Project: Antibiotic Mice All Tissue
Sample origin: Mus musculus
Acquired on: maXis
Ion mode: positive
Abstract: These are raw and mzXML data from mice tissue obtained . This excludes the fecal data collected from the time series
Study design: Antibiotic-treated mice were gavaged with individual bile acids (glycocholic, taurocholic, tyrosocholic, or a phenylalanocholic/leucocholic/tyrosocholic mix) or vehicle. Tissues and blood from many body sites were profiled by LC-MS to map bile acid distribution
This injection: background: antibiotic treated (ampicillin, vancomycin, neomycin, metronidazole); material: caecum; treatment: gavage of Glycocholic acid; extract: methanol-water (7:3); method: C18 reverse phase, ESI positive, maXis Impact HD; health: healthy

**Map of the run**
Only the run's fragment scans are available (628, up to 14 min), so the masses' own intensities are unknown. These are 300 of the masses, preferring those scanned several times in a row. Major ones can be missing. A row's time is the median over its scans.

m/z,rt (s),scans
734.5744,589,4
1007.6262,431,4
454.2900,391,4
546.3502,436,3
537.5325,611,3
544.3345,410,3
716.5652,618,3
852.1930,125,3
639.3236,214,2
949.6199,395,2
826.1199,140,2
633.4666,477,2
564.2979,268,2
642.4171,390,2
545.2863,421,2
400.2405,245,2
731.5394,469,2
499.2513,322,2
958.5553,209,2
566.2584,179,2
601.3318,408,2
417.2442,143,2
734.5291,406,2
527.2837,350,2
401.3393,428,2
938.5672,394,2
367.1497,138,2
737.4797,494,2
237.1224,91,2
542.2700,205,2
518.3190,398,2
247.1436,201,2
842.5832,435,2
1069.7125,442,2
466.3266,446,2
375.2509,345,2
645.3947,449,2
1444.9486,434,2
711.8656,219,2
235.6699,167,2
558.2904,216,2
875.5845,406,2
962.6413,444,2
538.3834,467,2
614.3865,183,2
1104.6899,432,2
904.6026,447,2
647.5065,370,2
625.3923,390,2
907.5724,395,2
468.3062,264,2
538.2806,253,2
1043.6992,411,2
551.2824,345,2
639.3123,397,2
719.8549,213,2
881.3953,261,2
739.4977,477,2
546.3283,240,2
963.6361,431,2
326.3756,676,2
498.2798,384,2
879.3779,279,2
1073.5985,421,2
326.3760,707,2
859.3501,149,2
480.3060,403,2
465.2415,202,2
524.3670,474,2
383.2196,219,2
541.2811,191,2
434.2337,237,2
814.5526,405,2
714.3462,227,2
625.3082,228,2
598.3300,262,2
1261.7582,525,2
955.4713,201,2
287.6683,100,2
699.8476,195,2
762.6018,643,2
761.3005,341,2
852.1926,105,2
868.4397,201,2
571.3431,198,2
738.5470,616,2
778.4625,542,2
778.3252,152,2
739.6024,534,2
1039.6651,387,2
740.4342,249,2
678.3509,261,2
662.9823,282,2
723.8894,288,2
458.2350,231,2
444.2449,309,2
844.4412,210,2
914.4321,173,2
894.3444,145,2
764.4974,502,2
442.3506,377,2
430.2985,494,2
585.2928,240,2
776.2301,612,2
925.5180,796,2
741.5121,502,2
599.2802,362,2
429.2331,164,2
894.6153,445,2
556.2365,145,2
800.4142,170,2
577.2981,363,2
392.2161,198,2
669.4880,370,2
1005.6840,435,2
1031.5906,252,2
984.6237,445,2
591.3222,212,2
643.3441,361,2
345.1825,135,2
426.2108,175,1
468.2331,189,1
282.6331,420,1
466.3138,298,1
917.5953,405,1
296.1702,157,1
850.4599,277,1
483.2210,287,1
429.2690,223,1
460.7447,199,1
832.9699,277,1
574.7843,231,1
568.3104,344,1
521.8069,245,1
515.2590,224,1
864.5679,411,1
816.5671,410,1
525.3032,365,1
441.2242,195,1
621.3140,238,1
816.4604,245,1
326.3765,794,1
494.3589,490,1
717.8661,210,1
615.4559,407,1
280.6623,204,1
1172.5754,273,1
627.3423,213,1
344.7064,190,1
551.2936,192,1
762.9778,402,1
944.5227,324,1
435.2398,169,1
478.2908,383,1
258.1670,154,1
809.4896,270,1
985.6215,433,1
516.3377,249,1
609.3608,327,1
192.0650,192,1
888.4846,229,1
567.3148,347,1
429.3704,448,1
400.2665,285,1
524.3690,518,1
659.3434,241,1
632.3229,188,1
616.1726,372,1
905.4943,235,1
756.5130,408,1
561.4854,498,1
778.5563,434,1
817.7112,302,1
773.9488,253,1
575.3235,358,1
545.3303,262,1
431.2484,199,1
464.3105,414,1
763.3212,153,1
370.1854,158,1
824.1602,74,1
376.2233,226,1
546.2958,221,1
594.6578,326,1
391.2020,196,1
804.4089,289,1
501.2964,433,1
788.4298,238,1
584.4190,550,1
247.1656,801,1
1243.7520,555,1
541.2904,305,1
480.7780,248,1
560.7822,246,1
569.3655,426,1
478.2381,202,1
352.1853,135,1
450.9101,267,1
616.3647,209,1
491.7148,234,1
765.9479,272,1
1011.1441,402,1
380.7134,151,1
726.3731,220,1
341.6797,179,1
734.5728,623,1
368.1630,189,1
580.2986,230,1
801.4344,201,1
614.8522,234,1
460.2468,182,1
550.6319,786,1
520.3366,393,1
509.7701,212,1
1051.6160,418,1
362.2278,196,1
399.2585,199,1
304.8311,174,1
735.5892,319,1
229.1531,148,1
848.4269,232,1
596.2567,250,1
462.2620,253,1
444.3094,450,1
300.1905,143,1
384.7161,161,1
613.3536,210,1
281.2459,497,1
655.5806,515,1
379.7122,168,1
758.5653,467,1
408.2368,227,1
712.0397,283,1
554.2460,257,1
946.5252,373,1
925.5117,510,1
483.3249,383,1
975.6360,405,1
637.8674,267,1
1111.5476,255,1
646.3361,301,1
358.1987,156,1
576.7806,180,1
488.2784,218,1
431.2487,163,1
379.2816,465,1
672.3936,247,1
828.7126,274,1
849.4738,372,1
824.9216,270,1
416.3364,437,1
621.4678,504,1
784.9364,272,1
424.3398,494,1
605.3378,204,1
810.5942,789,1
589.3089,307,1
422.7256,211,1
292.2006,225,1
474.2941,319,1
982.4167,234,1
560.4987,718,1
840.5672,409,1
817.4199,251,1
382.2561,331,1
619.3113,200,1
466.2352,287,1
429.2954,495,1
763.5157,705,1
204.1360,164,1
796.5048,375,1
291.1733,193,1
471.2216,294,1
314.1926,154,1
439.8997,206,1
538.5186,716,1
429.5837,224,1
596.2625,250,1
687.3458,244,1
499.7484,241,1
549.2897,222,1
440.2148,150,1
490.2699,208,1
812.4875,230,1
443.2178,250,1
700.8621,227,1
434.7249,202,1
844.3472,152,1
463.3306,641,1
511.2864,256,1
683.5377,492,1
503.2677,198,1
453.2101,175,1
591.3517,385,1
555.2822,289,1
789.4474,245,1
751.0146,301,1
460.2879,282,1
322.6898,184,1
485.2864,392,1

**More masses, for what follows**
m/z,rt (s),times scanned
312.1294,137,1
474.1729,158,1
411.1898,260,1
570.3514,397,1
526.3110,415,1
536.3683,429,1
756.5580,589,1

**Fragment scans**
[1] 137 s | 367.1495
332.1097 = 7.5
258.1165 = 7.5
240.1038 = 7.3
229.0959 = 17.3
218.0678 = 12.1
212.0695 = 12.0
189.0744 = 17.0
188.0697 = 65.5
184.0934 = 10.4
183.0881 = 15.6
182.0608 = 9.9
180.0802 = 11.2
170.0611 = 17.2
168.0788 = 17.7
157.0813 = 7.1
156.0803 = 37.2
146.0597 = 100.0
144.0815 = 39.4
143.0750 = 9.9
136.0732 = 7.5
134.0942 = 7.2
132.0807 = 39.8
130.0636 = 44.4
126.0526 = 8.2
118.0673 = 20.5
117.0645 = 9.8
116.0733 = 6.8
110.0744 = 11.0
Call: Likely 1-beta-D-Glucopyranosyl-L-tryptophan, NC(Cc1cn(C2OC(CO)C(O)C(O)C2O)c2ccccc12)C(=O)O or a close isomer (C17H22N2O7, [M+H]+). Confidence 0.83.
Peak assignments: 229.0959 = C13H13N2O2+ | 218.0678 = C11H10N2O3+• | 188.0697 = C11H10NO2+ | 183.0881 = C9H13NO3+• | 180.0802 = C13H10N+ | 156.0803 = C11H10N+ | 146.0597 = C9H8NO+ | 132.0807 = C9H10N+
Chance of each structure for C17H22N2O7 [M+H]+: 1-beta-D-Glucopyranosyl-L-tryptophan, NC(Cc1cn(C2OC(CO)C(O)C(O)C2O)c2ccccc12)C(=O)O: 0.33 | Tryptophan 2-C-mannoside, NC(Cc1c(C2OC(CO)C(O)C(O)C2O)[nH]c2ccccc12)C(=O)O: 0.25 | NC(Cc1c[nH]c2ccccc12)C(=O)OC1C(O)OC(CO)C(O)C1O: 0.05 | O=C(O)C(Cc1c[nH]c2ccccc12)NC1OC(CO)C(O)C(O)C1O: 0.03 | something else: 0.34

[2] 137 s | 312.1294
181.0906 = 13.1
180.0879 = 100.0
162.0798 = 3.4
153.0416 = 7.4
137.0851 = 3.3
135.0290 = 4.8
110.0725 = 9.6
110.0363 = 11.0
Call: Likely N2,N2-Dimethylguanosine, CN(C)c1nc2c(ncn2C2OC(CO)C(O)C2O)c(=O)[nH]1 (C12H17N5O5, [M+H]+). Confidence 0.83. Likely class: Purine nucleosides.
Peak assignments: 180.0879 = C7H10N5O+ (piece *n1cnc2c(=O)[nH]c(N(C)C)nc21) | 110.0363 = C6H6O2+•
Chance of each structure for C12H17N5O5 [M+H]+: N2,N2-Dimethylguanosine, CN(C)c1nc2c(ncn2C2OC(CO)C(O)C2O)c(=O)[nH]1: 0.83 | something else: 0.17

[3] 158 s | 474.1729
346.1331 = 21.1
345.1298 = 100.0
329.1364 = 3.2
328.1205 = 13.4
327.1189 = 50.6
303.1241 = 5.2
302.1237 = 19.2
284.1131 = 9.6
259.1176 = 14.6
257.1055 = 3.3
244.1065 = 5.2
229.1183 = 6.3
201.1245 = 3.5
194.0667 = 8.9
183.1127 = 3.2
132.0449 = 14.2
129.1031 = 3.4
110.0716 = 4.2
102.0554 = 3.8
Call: Likely Folinic acid, Nc1nc(=O)c2c([nH]1)NCC(CNc1ccc(C(=O)NC(CCC(=O)O)C(=O)O)cc1)N2C=O (C20H23N7O7, [M+H]+). Confidence 0.73.
Peak assignments: 345.1298 = C15H17N6O4+ | 194.0667 = C7H8N5O2+ (piece *C1CNc2[nH]c(N)nc(=O)c2N1C=O) | 132.0449 = C8H6NO+ | 110.0716 = C5H8N3+
Chance of each structure for C20H23N7O7 [M+H]+: Folinic acid, Nc1nc(=O)c2c([nH]1)NCC(CNc1ccc(C(=O)NC(CCC(=O)O)C(=O)O)cc1)N2C=O: 0.73 | CN1C(=O)c2nc(N)nc(=O)n2CC1CNc1ccc(C(=O)NC(CCC(=O)O)C(=O)O)cc1: 0.05 | 10-Formyltetrahydrofolate, Nc1nc2c(c(=O)[nH]1)NC(CN(C=O)c1ccc(C(=O)NC(CCC(=O)O)C(=O)O)cc1)CN2: 0.03 | something else: 0.19

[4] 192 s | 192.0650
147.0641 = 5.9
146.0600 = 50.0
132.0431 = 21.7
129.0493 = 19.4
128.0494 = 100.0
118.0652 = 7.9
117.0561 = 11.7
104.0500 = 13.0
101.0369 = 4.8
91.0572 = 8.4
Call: C10H9NO3, seen as [M+H]+. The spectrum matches (2-oxo-2,3-dihydro-1H-indol-3-yl)acetic acid, O=C(O)CC1C(=O)Nc2ccccc21 (MSI level 2). The spectrum does not separate it from 2-oxo-1,2,3,4-tetrahydroquinoline-4-carboxylic acid (O=C1CC(C(=O)O)c2ccccc2N1).
Peak assignments: 146.0600 = C9H8NO+ (loss of CH2O2) | 132.0431 = C8H6NO+ (loss of C2H4O2) | 128.0494 = C9H6N+ (loss of CH2O2 + H2O) | 118.0652 = C8H8N+ (loss of C2H2O3) | 117.0561 = C8H7N+• | 104.0500 = C7H6N+ (loss of C3H4O3)

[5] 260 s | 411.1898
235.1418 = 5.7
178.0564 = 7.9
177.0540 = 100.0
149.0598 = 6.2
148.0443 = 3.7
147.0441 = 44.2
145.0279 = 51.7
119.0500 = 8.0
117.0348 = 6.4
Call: Likely COc1cc(C=CC(=O)NCCCCNC(=O)C=Cc2ccc(O)cc2)ccc1O (C23H26N2O5, [M+H]+). Confidence 0.72. Likely class: Cinnamic acids and derivatives.
Peak assignments: 177.0540 = C10H9O3+ feruloyl acylium | 149.0598 = C9H9O2+ | 147.0441 = C9H7O2+ coumaroyl acylium | 145.0279 = C9H5O2+
Chance of each structure for C23H26N2O5 [M+H]+: COc1cc(C=CC(=O)NCCCCNC(=O)C=Cc2ccc(O)cc2)ccc1O: 0.72 | Coumaroyl feruloylputrescine, COc1cc(C=CC(=O)N(CCCCN)C(=O)C=Cc2ccc(O)cc2)ccc1O: 0.04 | something else: 0.24

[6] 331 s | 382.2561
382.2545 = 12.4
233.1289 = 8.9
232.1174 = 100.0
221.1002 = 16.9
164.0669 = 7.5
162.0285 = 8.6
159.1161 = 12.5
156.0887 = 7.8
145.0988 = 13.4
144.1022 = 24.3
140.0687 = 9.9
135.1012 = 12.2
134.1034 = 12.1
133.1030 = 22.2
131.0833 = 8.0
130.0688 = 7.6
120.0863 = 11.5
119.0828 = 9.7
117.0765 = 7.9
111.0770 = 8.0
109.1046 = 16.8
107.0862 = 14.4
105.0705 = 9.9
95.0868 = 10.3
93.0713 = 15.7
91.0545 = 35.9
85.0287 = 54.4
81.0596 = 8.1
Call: acylcarnitine; CAR 14:3;O; C21H35NO5; [M+H]+.
Peak assignments: 382.2545 = precursor | 232.1174 = C10H18NO5+ | 159.1161 = C12H15+ | 144.1022 = C7H14NO2+ | 135.1012 = C6H15O3+ | 107.0862 = C8H11+ | 105.0705 = C8H9+ | 91.0545 = C7H7+ | 85.0287 = C4H5O2+

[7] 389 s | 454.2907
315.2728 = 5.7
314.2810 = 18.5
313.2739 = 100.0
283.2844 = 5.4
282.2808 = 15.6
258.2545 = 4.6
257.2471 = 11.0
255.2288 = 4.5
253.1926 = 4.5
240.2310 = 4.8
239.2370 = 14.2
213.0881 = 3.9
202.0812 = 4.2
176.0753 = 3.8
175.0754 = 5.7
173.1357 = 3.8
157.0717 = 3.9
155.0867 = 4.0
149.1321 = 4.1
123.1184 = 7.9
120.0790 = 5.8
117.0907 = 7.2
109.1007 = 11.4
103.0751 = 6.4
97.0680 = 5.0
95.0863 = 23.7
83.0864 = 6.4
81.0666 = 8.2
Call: Lipid: LPE 16:0 (C21H44NO7P, [M+H]+).
Peak assignments: 313.2739 = C19H37O3+ | 257.2471 = C16H33O2+ | 253.1926 = C12H30O3P+ | 240.2310 = C15H30NO+ | 239.2370 = C16H31O+ | 175.0754 = C11H11O2+ | 149.1321 = C11H17+ | 117.0907 = C6H13O2+ | 109.1007 = C8H13+ | 103.0751 = C5H11O2+

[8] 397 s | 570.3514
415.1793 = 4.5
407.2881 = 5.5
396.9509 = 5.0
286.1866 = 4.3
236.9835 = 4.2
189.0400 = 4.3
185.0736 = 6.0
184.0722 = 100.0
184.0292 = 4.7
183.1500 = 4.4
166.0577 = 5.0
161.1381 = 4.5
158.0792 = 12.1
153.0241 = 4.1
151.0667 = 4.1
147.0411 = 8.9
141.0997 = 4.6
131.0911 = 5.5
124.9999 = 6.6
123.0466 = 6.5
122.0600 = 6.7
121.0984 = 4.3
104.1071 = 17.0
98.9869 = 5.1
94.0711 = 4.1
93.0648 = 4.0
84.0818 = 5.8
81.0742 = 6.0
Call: LPC 22:5, C30H52NO7P, [M+H]+; lysophosphatidylcholine by its class-specific fragments.
Peak assignments: 184.0722 = C5H15NO4P+ | 124.9999 = C2H6O4P+ | 122.0600 = C7H8NO+ | 104.1071 = C5H14NO+

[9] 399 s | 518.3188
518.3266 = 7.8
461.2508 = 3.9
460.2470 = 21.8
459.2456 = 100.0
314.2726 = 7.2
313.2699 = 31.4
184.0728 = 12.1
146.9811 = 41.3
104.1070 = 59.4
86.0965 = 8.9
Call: Tentative: LPC 16:0 (C24H50NO7P, [M+Na]+). Branching and the place of the chain on the backbone are not determined.
Peak assignments: 459.2456 = C21H41NaO7P+ (loss of C3H9N) | 146.9811 = C2H5NaO4P+ | 104.1070 = C5H14NO+ | 86.0965 = C5H12N+

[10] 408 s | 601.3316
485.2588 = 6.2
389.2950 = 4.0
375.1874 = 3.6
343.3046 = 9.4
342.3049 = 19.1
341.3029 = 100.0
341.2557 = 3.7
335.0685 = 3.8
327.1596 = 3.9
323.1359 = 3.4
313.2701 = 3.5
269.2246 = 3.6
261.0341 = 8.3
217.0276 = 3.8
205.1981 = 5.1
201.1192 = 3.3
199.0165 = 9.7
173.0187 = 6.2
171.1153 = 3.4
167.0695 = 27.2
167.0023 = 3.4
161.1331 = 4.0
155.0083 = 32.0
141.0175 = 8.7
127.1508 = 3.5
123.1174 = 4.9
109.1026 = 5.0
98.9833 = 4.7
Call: Likely the lipid LPI 18:0 (C27H53O12P, [M+H]+). Confidence 0.76.
Peak assignments: 341.3029 = C21H41O3+ | 167.0695 = C9H11O3+ | 141.0175 = C6H5O4+ | 123.1174 = C9H15+ | 98.9833 = H4O4P+

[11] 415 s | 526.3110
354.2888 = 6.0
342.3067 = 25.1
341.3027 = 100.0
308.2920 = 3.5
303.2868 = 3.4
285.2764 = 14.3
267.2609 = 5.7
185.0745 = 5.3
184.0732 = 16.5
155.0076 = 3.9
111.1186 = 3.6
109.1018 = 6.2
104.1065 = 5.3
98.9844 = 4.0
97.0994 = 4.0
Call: Likely the lipid LPS 18:0 (C24H48NO9P, [M+H]+). This scan alone may not settle the call. Confidence 0.71.
Peak assignments: 341.3027 = C21H41O3+ | 184.0732 = C5H15NO4P+ | 109.1018 = C8H13+ | 104.1065 = C5H14NO+ | 98.9844 = H4O4P+

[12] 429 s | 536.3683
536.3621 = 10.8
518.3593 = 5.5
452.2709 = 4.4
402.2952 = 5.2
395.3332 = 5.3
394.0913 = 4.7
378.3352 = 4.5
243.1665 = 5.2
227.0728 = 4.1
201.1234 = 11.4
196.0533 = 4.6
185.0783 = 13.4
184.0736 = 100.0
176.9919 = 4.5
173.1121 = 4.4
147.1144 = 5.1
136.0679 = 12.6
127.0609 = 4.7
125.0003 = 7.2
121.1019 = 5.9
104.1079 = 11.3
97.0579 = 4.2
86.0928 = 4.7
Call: [M+H]+ of LPC 19:1, C27H54NO7P (rule-based lipid annotation).
Peak assignments: 518.3593 = C27H53NO6P+ (loss of H2O) | 378.3352 = C24H44NO2+ | 184.0736 = C5H15NO4P+ | 125.0003 = C2H6O4P+ | 121.1019 = C9H13+

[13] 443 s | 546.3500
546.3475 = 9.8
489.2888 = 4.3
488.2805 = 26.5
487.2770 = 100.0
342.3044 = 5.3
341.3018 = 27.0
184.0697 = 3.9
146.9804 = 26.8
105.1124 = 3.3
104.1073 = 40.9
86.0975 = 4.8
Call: Lipid LPC 18:0 (C26H54NO7P, [M+Na]+), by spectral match.
Peak assignments: 546.3475 = precursor | 487.2770 = C23H45NaO7P+ (loss of C3H9N) | 146.9804 = C2H5NaO4P+ | 104.1073 = C5H14NO+

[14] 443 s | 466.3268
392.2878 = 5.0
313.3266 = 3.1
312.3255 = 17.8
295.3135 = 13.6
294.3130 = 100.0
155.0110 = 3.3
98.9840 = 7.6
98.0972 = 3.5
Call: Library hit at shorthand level: LPE O-18:1 | C23H48NO6P | [M+H]+.
Peak assignments: 312.3255 = C20H42NO+

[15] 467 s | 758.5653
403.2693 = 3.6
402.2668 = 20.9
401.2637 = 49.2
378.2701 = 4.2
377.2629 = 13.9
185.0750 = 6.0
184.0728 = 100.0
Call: Fragments are those of a phosphatidylcholine. Mass fits PC 34:2, C42H80NO8P, as [M+H]+.
Peak assignments: 401.2637 = C18H42O7P+ | 184.0728 = C5H15NO4P+

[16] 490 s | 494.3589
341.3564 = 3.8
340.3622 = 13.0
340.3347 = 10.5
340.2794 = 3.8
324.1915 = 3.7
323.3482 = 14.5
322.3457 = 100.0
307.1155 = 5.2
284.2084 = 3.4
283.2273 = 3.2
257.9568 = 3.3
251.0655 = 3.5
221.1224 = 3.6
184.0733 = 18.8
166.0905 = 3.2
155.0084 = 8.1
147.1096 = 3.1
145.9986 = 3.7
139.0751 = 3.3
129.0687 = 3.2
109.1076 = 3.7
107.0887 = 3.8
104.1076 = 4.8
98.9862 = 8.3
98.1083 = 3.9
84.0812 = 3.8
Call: Likely the lipid LPE O-20:1 (C25H52NO6P, [M+H]+). This scan alone may not settle the call. Confidence 0.82.
Peak assignments: 322.3457 = C22H44N+ | 184.0733 = C5H15NO4P+ | 104.1076 = C5H14NO+

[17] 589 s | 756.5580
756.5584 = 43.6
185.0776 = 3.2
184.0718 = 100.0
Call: A weak lead: SM 36:5;O3, C41H75N2O7P, [M+NH4]+. This scan alone may not settle the call. Confidence 0.59.
Peak assignments: 756.5584 = precursor | 184.0718 = C7H10N3O3+

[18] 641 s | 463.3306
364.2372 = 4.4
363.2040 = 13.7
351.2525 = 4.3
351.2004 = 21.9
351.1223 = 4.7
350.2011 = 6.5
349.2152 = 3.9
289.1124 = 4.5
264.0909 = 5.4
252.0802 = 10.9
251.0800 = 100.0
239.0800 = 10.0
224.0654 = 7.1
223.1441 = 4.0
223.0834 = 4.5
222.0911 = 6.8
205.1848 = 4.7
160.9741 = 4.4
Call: [M+H]+ of C30H42N2O2; a weak lead is 1,4-bis(octylamino)anthracene-9,10-dione, CCCCCCCCNc1ccc(NCCCCCCCC)c2c1C(=O)c1ccccc1C2=O or something close to it. Confidence 0.52.
Peak assignments: 251.0800 = C15H11N2O2+ | 239.0800 = C14H11N2O2+ | 222.0911 = C15H12NO+

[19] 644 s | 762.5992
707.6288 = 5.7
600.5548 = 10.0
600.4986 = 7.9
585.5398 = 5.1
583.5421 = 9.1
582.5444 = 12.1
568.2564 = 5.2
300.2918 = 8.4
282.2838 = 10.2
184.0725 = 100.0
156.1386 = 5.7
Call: phosphatidylcholine; PC 34:0; C42H84NO8P; [M+H]+. Only the total of carbons and double bonds is known.
Peak assignments: 600.5548 = C36H74NO5+ | 583.5421 = C40H71O2+ | 582.5444 = C36H72NO4+ | 184.0725 = C5H15NO4P+ | 156.1386 = C9H18NO+

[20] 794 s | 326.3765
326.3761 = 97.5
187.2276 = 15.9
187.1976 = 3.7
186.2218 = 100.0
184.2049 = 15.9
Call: [M]+ of C22H48N: Didecyl-dimethylammonium, CCCCCCCCCC[N+](C)(C)CCCCCCCCCC, or an isomer much like it. Confidence 0.96.
Peak assignments: 326.3761 = precursor | 186.2218 = C12H28N+ | 184.2049 = C12H26N+

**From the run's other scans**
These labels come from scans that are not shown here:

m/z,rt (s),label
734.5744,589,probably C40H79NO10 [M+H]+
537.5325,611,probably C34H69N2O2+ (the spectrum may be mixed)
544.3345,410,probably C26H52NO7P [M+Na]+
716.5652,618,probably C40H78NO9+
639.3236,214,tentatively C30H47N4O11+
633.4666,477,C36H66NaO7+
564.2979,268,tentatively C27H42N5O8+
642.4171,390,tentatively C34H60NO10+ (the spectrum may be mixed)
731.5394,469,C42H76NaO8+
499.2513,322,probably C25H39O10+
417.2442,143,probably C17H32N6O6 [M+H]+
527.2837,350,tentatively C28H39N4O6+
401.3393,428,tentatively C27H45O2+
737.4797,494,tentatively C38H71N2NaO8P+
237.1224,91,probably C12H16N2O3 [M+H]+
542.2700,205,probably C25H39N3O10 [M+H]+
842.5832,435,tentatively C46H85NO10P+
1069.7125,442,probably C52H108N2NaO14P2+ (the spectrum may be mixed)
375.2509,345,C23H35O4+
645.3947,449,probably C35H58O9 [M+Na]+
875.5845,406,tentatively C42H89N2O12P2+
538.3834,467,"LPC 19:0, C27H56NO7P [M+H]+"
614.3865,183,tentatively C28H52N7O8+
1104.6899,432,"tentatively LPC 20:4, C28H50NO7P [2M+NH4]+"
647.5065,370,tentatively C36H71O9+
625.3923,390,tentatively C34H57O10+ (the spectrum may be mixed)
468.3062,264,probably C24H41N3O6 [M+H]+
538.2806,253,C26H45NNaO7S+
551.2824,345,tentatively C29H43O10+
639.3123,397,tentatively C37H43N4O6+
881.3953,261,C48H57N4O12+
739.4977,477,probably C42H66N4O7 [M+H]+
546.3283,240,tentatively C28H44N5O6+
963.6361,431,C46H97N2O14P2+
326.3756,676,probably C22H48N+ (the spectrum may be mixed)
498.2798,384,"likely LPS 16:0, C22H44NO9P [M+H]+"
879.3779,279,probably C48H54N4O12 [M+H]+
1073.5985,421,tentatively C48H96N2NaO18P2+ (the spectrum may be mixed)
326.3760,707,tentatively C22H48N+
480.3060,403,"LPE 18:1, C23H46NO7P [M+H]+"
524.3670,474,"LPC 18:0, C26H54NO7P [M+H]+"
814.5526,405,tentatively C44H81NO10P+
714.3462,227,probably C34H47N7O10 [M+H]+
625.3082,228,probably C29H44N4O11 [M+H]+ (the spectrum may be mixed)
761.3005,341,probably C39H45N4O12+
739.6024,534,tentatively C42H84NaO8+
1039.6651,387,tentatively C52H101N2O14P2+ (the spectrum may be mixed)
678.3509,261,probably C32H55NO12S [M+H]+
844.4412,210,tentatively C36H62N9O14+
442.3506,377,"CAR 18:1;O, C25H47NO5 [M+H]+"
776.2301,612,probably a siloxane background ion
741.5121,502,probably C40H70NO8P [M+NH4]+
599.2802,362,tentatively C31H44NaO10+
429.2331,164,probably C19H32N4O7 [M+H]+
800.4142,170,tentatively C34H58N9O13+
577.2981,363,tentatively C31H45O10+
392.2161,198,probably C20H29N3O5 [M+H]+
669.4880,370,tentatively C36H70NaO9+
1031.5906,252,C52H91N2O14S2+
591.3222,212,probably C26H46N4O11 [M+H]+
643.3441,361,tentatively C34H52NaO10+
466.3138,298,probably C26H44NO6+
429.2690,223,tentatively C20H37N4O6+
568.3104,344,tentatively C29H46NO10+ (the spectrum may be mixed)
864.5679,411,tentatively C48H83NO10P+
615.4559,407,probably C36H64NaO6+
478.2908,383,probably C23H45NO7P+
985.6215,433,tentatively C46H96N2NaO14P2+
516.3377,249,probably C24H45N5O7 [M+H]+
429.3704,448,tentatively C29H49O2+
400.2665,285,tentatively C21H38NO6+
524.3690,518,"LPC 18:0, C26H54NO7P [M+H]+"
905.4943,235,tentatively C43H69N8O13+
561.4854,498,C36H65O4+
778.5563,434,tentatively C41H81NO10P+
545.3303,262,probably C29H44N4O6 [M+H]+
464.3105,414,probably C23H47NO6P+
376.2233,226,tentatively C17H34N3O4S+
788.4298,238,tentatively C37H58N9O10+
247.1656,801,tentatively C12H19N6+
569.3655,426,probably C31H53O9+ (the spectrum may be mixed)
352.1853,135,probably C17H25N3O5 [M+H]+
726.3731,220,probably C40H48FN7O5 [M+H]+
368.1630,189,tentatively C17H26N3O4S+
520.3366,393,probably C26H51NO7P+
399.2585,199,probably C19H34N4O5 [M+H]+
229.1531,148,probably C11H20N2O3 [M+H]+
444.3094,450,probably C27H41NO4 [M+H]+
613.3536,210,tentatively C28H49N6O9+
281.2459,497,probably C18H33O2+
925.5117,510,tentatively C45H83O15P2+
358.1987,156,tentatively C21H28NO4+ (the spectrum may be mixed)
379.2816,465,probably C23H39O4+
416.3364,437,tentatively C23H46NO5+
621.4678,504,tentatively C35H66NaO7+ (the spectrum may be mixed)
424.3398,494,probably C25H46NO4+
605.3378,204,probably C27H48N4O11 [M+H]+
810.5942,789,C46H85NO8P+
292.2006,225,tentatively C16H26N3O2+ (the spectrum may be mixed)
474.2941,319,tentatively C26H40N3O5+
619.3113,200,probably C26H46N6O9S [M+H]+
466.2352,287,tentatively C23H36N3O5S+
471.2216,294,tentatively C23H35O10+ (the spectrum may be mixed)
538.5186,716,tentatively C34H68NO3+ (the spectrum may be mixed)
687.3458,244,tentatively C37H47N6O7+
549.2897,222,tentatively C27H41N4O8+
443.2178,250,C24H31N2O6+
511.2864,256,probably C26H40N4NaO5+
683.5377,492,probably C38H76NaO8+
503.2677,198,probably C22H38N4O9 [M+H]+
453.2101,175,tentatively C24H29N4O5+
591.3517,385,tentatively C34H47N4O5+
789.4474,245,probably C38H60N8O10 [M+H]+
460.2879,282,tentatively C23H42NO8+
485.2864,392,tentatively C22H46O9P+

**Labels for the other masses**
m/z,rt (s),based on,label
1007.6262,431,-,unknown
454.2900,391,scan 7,"LPE 16:0, C21H44NO7P [M+H]+"
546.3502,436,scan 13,"putatively LPC 18:0, C26H54NO7P [M+Na]+"
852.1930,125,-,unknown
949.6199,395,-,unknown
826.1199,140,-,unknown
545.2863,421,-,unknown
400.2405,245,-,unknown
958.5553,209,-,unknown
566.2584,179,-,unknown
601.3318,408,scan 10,"likely LPI 18:0, C27H53O12P [M+H]+"
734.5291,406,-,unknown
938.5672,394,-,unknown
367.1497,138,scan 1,"likely 1-beta-D-Glucopyranosyl-L-tryptophan or an isomer, C17H22N2O7 [M+H]+"
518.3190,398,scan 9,"tentatively LPC 16:0 or an isomer, C24H50NO7P [M+Na]+"
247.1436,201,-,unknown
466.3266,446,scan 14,"putatively LPE O-18:1, C23H48NO6P [M+H]+"
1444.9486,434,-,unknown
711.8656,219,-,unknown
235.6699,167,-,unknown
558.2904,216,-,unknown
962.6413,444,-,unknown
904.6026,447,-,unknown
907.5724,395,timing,probably [2M+H]+ of the molecule that gives 454.2900 (LPE 16:0)
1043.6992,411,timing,probably [2M+H]+ of the molecule that gives 544.3345 (C26H52NO7P)
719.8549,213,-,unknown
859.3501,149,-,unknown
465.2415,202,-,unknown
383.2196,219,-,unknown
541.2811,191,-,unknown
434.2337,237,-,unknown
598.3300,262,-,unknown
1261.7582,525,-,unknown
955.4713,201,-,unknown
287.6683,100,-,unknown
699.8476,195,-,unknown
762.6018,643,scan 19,"PC 34:0, C42H84NO8P [M+H]+"
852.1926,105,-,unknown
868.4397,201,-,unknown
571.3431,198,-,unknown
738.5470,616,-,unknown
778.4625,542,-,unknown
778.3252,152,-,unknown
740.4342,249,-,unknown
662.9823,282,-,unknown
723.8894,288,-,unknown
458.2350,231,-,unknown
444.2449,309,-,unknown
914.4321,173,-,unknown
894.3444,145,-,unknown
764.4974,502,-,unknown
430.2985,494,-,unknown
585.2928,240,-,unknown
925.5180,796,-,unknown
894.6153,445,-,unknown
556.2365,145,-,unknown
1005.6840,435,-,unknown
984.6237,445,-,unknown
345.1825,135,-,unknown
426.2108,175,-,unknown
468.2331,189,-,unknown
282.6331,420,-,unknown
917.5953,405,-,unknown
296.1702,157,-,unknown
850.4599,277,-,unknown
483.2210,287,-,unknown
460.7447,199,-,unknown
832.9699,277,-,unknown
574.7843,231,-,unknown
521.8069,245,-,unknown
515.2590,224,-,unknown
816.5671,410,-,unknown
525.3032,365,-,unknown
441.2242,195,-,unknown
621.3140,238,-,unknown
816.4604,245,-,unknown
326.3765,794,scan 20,"Didecyl-dimethylammonium or an isomer, C22H48N [M]+, usually a lab contaminant"
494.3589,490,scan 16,"likely LPE O-20:1, C25H52NO6P [M+H]+"
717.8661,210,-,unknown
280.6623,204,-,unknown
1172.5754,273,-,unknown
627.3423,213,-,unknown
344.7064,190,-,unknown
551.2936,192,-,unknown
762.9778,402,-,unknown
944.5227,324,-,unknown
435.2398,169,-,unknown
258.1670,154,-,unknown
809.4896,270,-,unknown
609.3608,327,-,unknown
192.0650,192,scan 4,"putatively (2-oxo-2,3-dihydro-1H-indol-3-yl)acetic acid or an isomer, C10H9NO3 [M+H]+"
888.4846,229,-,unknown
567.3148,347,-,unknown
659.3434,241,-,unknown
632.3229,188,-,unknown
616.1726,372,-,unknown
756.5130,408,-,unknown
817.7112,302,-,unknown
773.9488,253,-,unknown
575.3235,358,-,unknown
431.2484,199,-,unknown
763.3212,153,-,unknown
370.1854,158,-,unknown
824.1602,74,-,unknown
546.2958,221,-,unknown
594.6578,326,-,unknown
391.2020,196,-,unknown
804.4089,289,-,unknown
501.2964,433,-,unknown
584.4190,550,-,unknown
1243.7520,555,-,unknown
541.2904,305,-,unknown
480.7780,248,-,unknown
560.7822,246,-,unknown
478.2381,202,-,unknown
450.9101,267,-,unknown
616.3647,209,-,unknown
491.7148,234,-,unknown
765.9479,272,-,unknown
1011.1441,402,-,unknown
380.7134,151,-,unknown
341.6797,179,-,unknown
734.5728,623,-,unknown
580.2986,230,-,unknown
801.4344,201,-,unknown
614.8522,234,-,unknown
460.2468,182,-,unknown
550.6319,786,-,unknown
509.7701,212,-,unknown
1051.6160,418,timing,probably [2M+H]+ of the molecule that gives 526.3110 (likely LPS 18:0)
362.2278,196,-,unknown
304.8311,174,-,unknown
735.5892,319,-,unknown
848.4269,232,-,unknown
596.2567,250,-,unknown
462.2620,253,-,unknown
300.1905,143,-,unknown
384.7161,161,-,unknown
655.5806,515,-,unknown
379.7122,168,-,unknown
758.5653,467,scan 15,"PC 34:2, C42H80NO8P [M+H]+"
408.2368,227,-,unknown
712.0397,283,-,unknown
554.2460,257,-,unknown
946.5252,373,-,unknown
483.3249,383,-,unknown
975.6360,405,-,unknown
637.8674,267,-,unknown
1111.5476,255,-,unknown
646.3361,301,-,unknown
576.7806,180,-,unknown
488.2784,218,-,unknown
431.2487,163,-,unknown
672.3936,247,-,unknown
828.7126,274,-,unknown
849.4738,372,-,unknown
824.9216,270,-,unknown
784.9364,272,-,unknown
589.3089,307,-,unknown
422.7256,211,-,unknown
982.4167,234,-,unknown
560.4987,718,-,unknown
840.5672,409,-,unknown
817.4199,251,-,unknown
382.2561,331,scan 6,"CAR 14:3;O, C21H35NO5 [M+H]+"
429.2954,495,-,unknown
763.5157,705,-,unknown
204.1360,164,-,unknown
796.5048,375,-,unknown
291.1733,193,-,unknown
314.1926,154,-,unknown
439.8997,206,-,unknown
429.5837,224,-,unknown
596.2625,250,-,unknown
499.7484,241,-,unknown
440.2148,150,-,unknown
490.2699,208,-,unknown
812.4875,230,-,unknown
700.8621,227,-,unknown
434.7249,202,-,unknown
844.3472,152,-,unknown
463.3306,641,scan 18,"tentatively 1,4-bis(octylamino)anthracene-9,10-dione or an isomer, C30H42N2O2 [M+H]+, usually a lab contaminant"
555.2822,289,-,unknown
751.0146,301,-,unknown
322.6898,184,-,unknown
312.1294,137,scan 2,"likely N2,N2-Dimethylguanosine, C12H17N5O5 [M+H]+"
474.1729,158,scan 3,"likely Folinic acid, C20H23N7O7 [M+H]+"
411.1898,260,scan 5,"likely COc1cc(C=CC(=O)NCCCCNC(=O)C=Cc2ccc(O)cc2)ccc1O, C23H26N2O5 [M+H]+"
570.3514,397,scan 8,"LPC 22:5, C30H52NO7P [M+H]+"
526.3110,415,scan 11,"likely LPS 18:0, C24H48NO9P [M+H]+"
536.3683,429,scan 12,"LPC 19:1, C27H54NO7P [M+H]+"
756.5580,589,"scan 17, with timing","tentatively SM 36:5;O3, C41H75N2O7P [M+NH4]+, though it may just be [M+Na]+ of the molecule that gives 734.5744 (C40H79NO10)"

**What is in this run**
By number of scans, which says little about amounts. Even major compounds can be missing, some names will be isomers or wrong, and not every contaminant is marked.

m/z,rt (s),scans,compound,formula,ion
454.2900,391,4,LPE 16:0,C21H44NO7P,[M+H]+
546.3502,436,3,putatively LPC 18:0,C26H54NO7P,[M+Na]+
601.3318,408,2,likely LPI 18:0,C27H53O12P,[M+H]+
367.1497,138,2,likely 1-beta-D-Glucopyranosyl-L-tryptophan or an isomer,C17H22N2O7,[M+H]+
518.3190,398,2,tentatively LPC 16:0 or an isomer,C24H50NO7P,[M+Na]+
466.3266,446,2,putatively LPE O-18:1,C23H48NO6P,[M+H]+
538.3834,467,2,LPC 19:0,C27H56NO7P,[M+H]+
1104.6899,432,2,tentatively LPC 20:4,C28H50NO7P,[2M+NH4]+
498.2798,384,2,likely LPS 16:0,C22H44NO9P,[M+H]+
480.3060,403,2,LPE 18:1,C23H46NO7P,[M+H]+
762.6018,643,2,PC 34:0,C42H84NO8P,[M+H]+
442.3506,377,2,CAR 18:1;O,C25H47NO5,[M+H]+
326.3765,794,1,"Didecyl-dimethylammonium or an isomer, usually a lab contaminant",C22H48N,[M]+
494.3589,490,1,likely LPE O-20:1,C25H52NO6P,[M+H]+
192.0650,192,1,"putatively (2-oxo-2,3-dihydro-1H-indol-3-yl)acetic acid or an isomer",C10H9NO3,[M+H]+
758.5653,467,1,PC 34:2,C42H80NO8P,[M+H]+
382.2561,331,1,CAR 14:3;O,C21H35NO5,[M+H]+
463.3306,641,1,"tentatively 1,4-bis(octylamino)anthracene-9,10-dione or an isomer, usually a lab contaminant",C30H42N2O2,[M+H]+
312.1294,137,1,"likely N2,N2-Dimethylguanosine",C12H17N5O5,[M+H]+
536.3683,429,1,LPC 19:1,C27H54NO7P,[M+H]+
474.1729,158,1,likely Folinic acid,C20H23N7O7,[M+H]+
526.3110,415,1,likely LPS 18:0,C24H48NO9P,[M+H]+
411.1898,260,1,likely COc1cc(C=CC(=O)NCCCCNC(=O)C=Cc2ccc(O)cc2)ccc1O,C23H26N2O5,[M+H]+
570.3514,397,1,LPC 22:5,C30H52NO7P,[M+H]+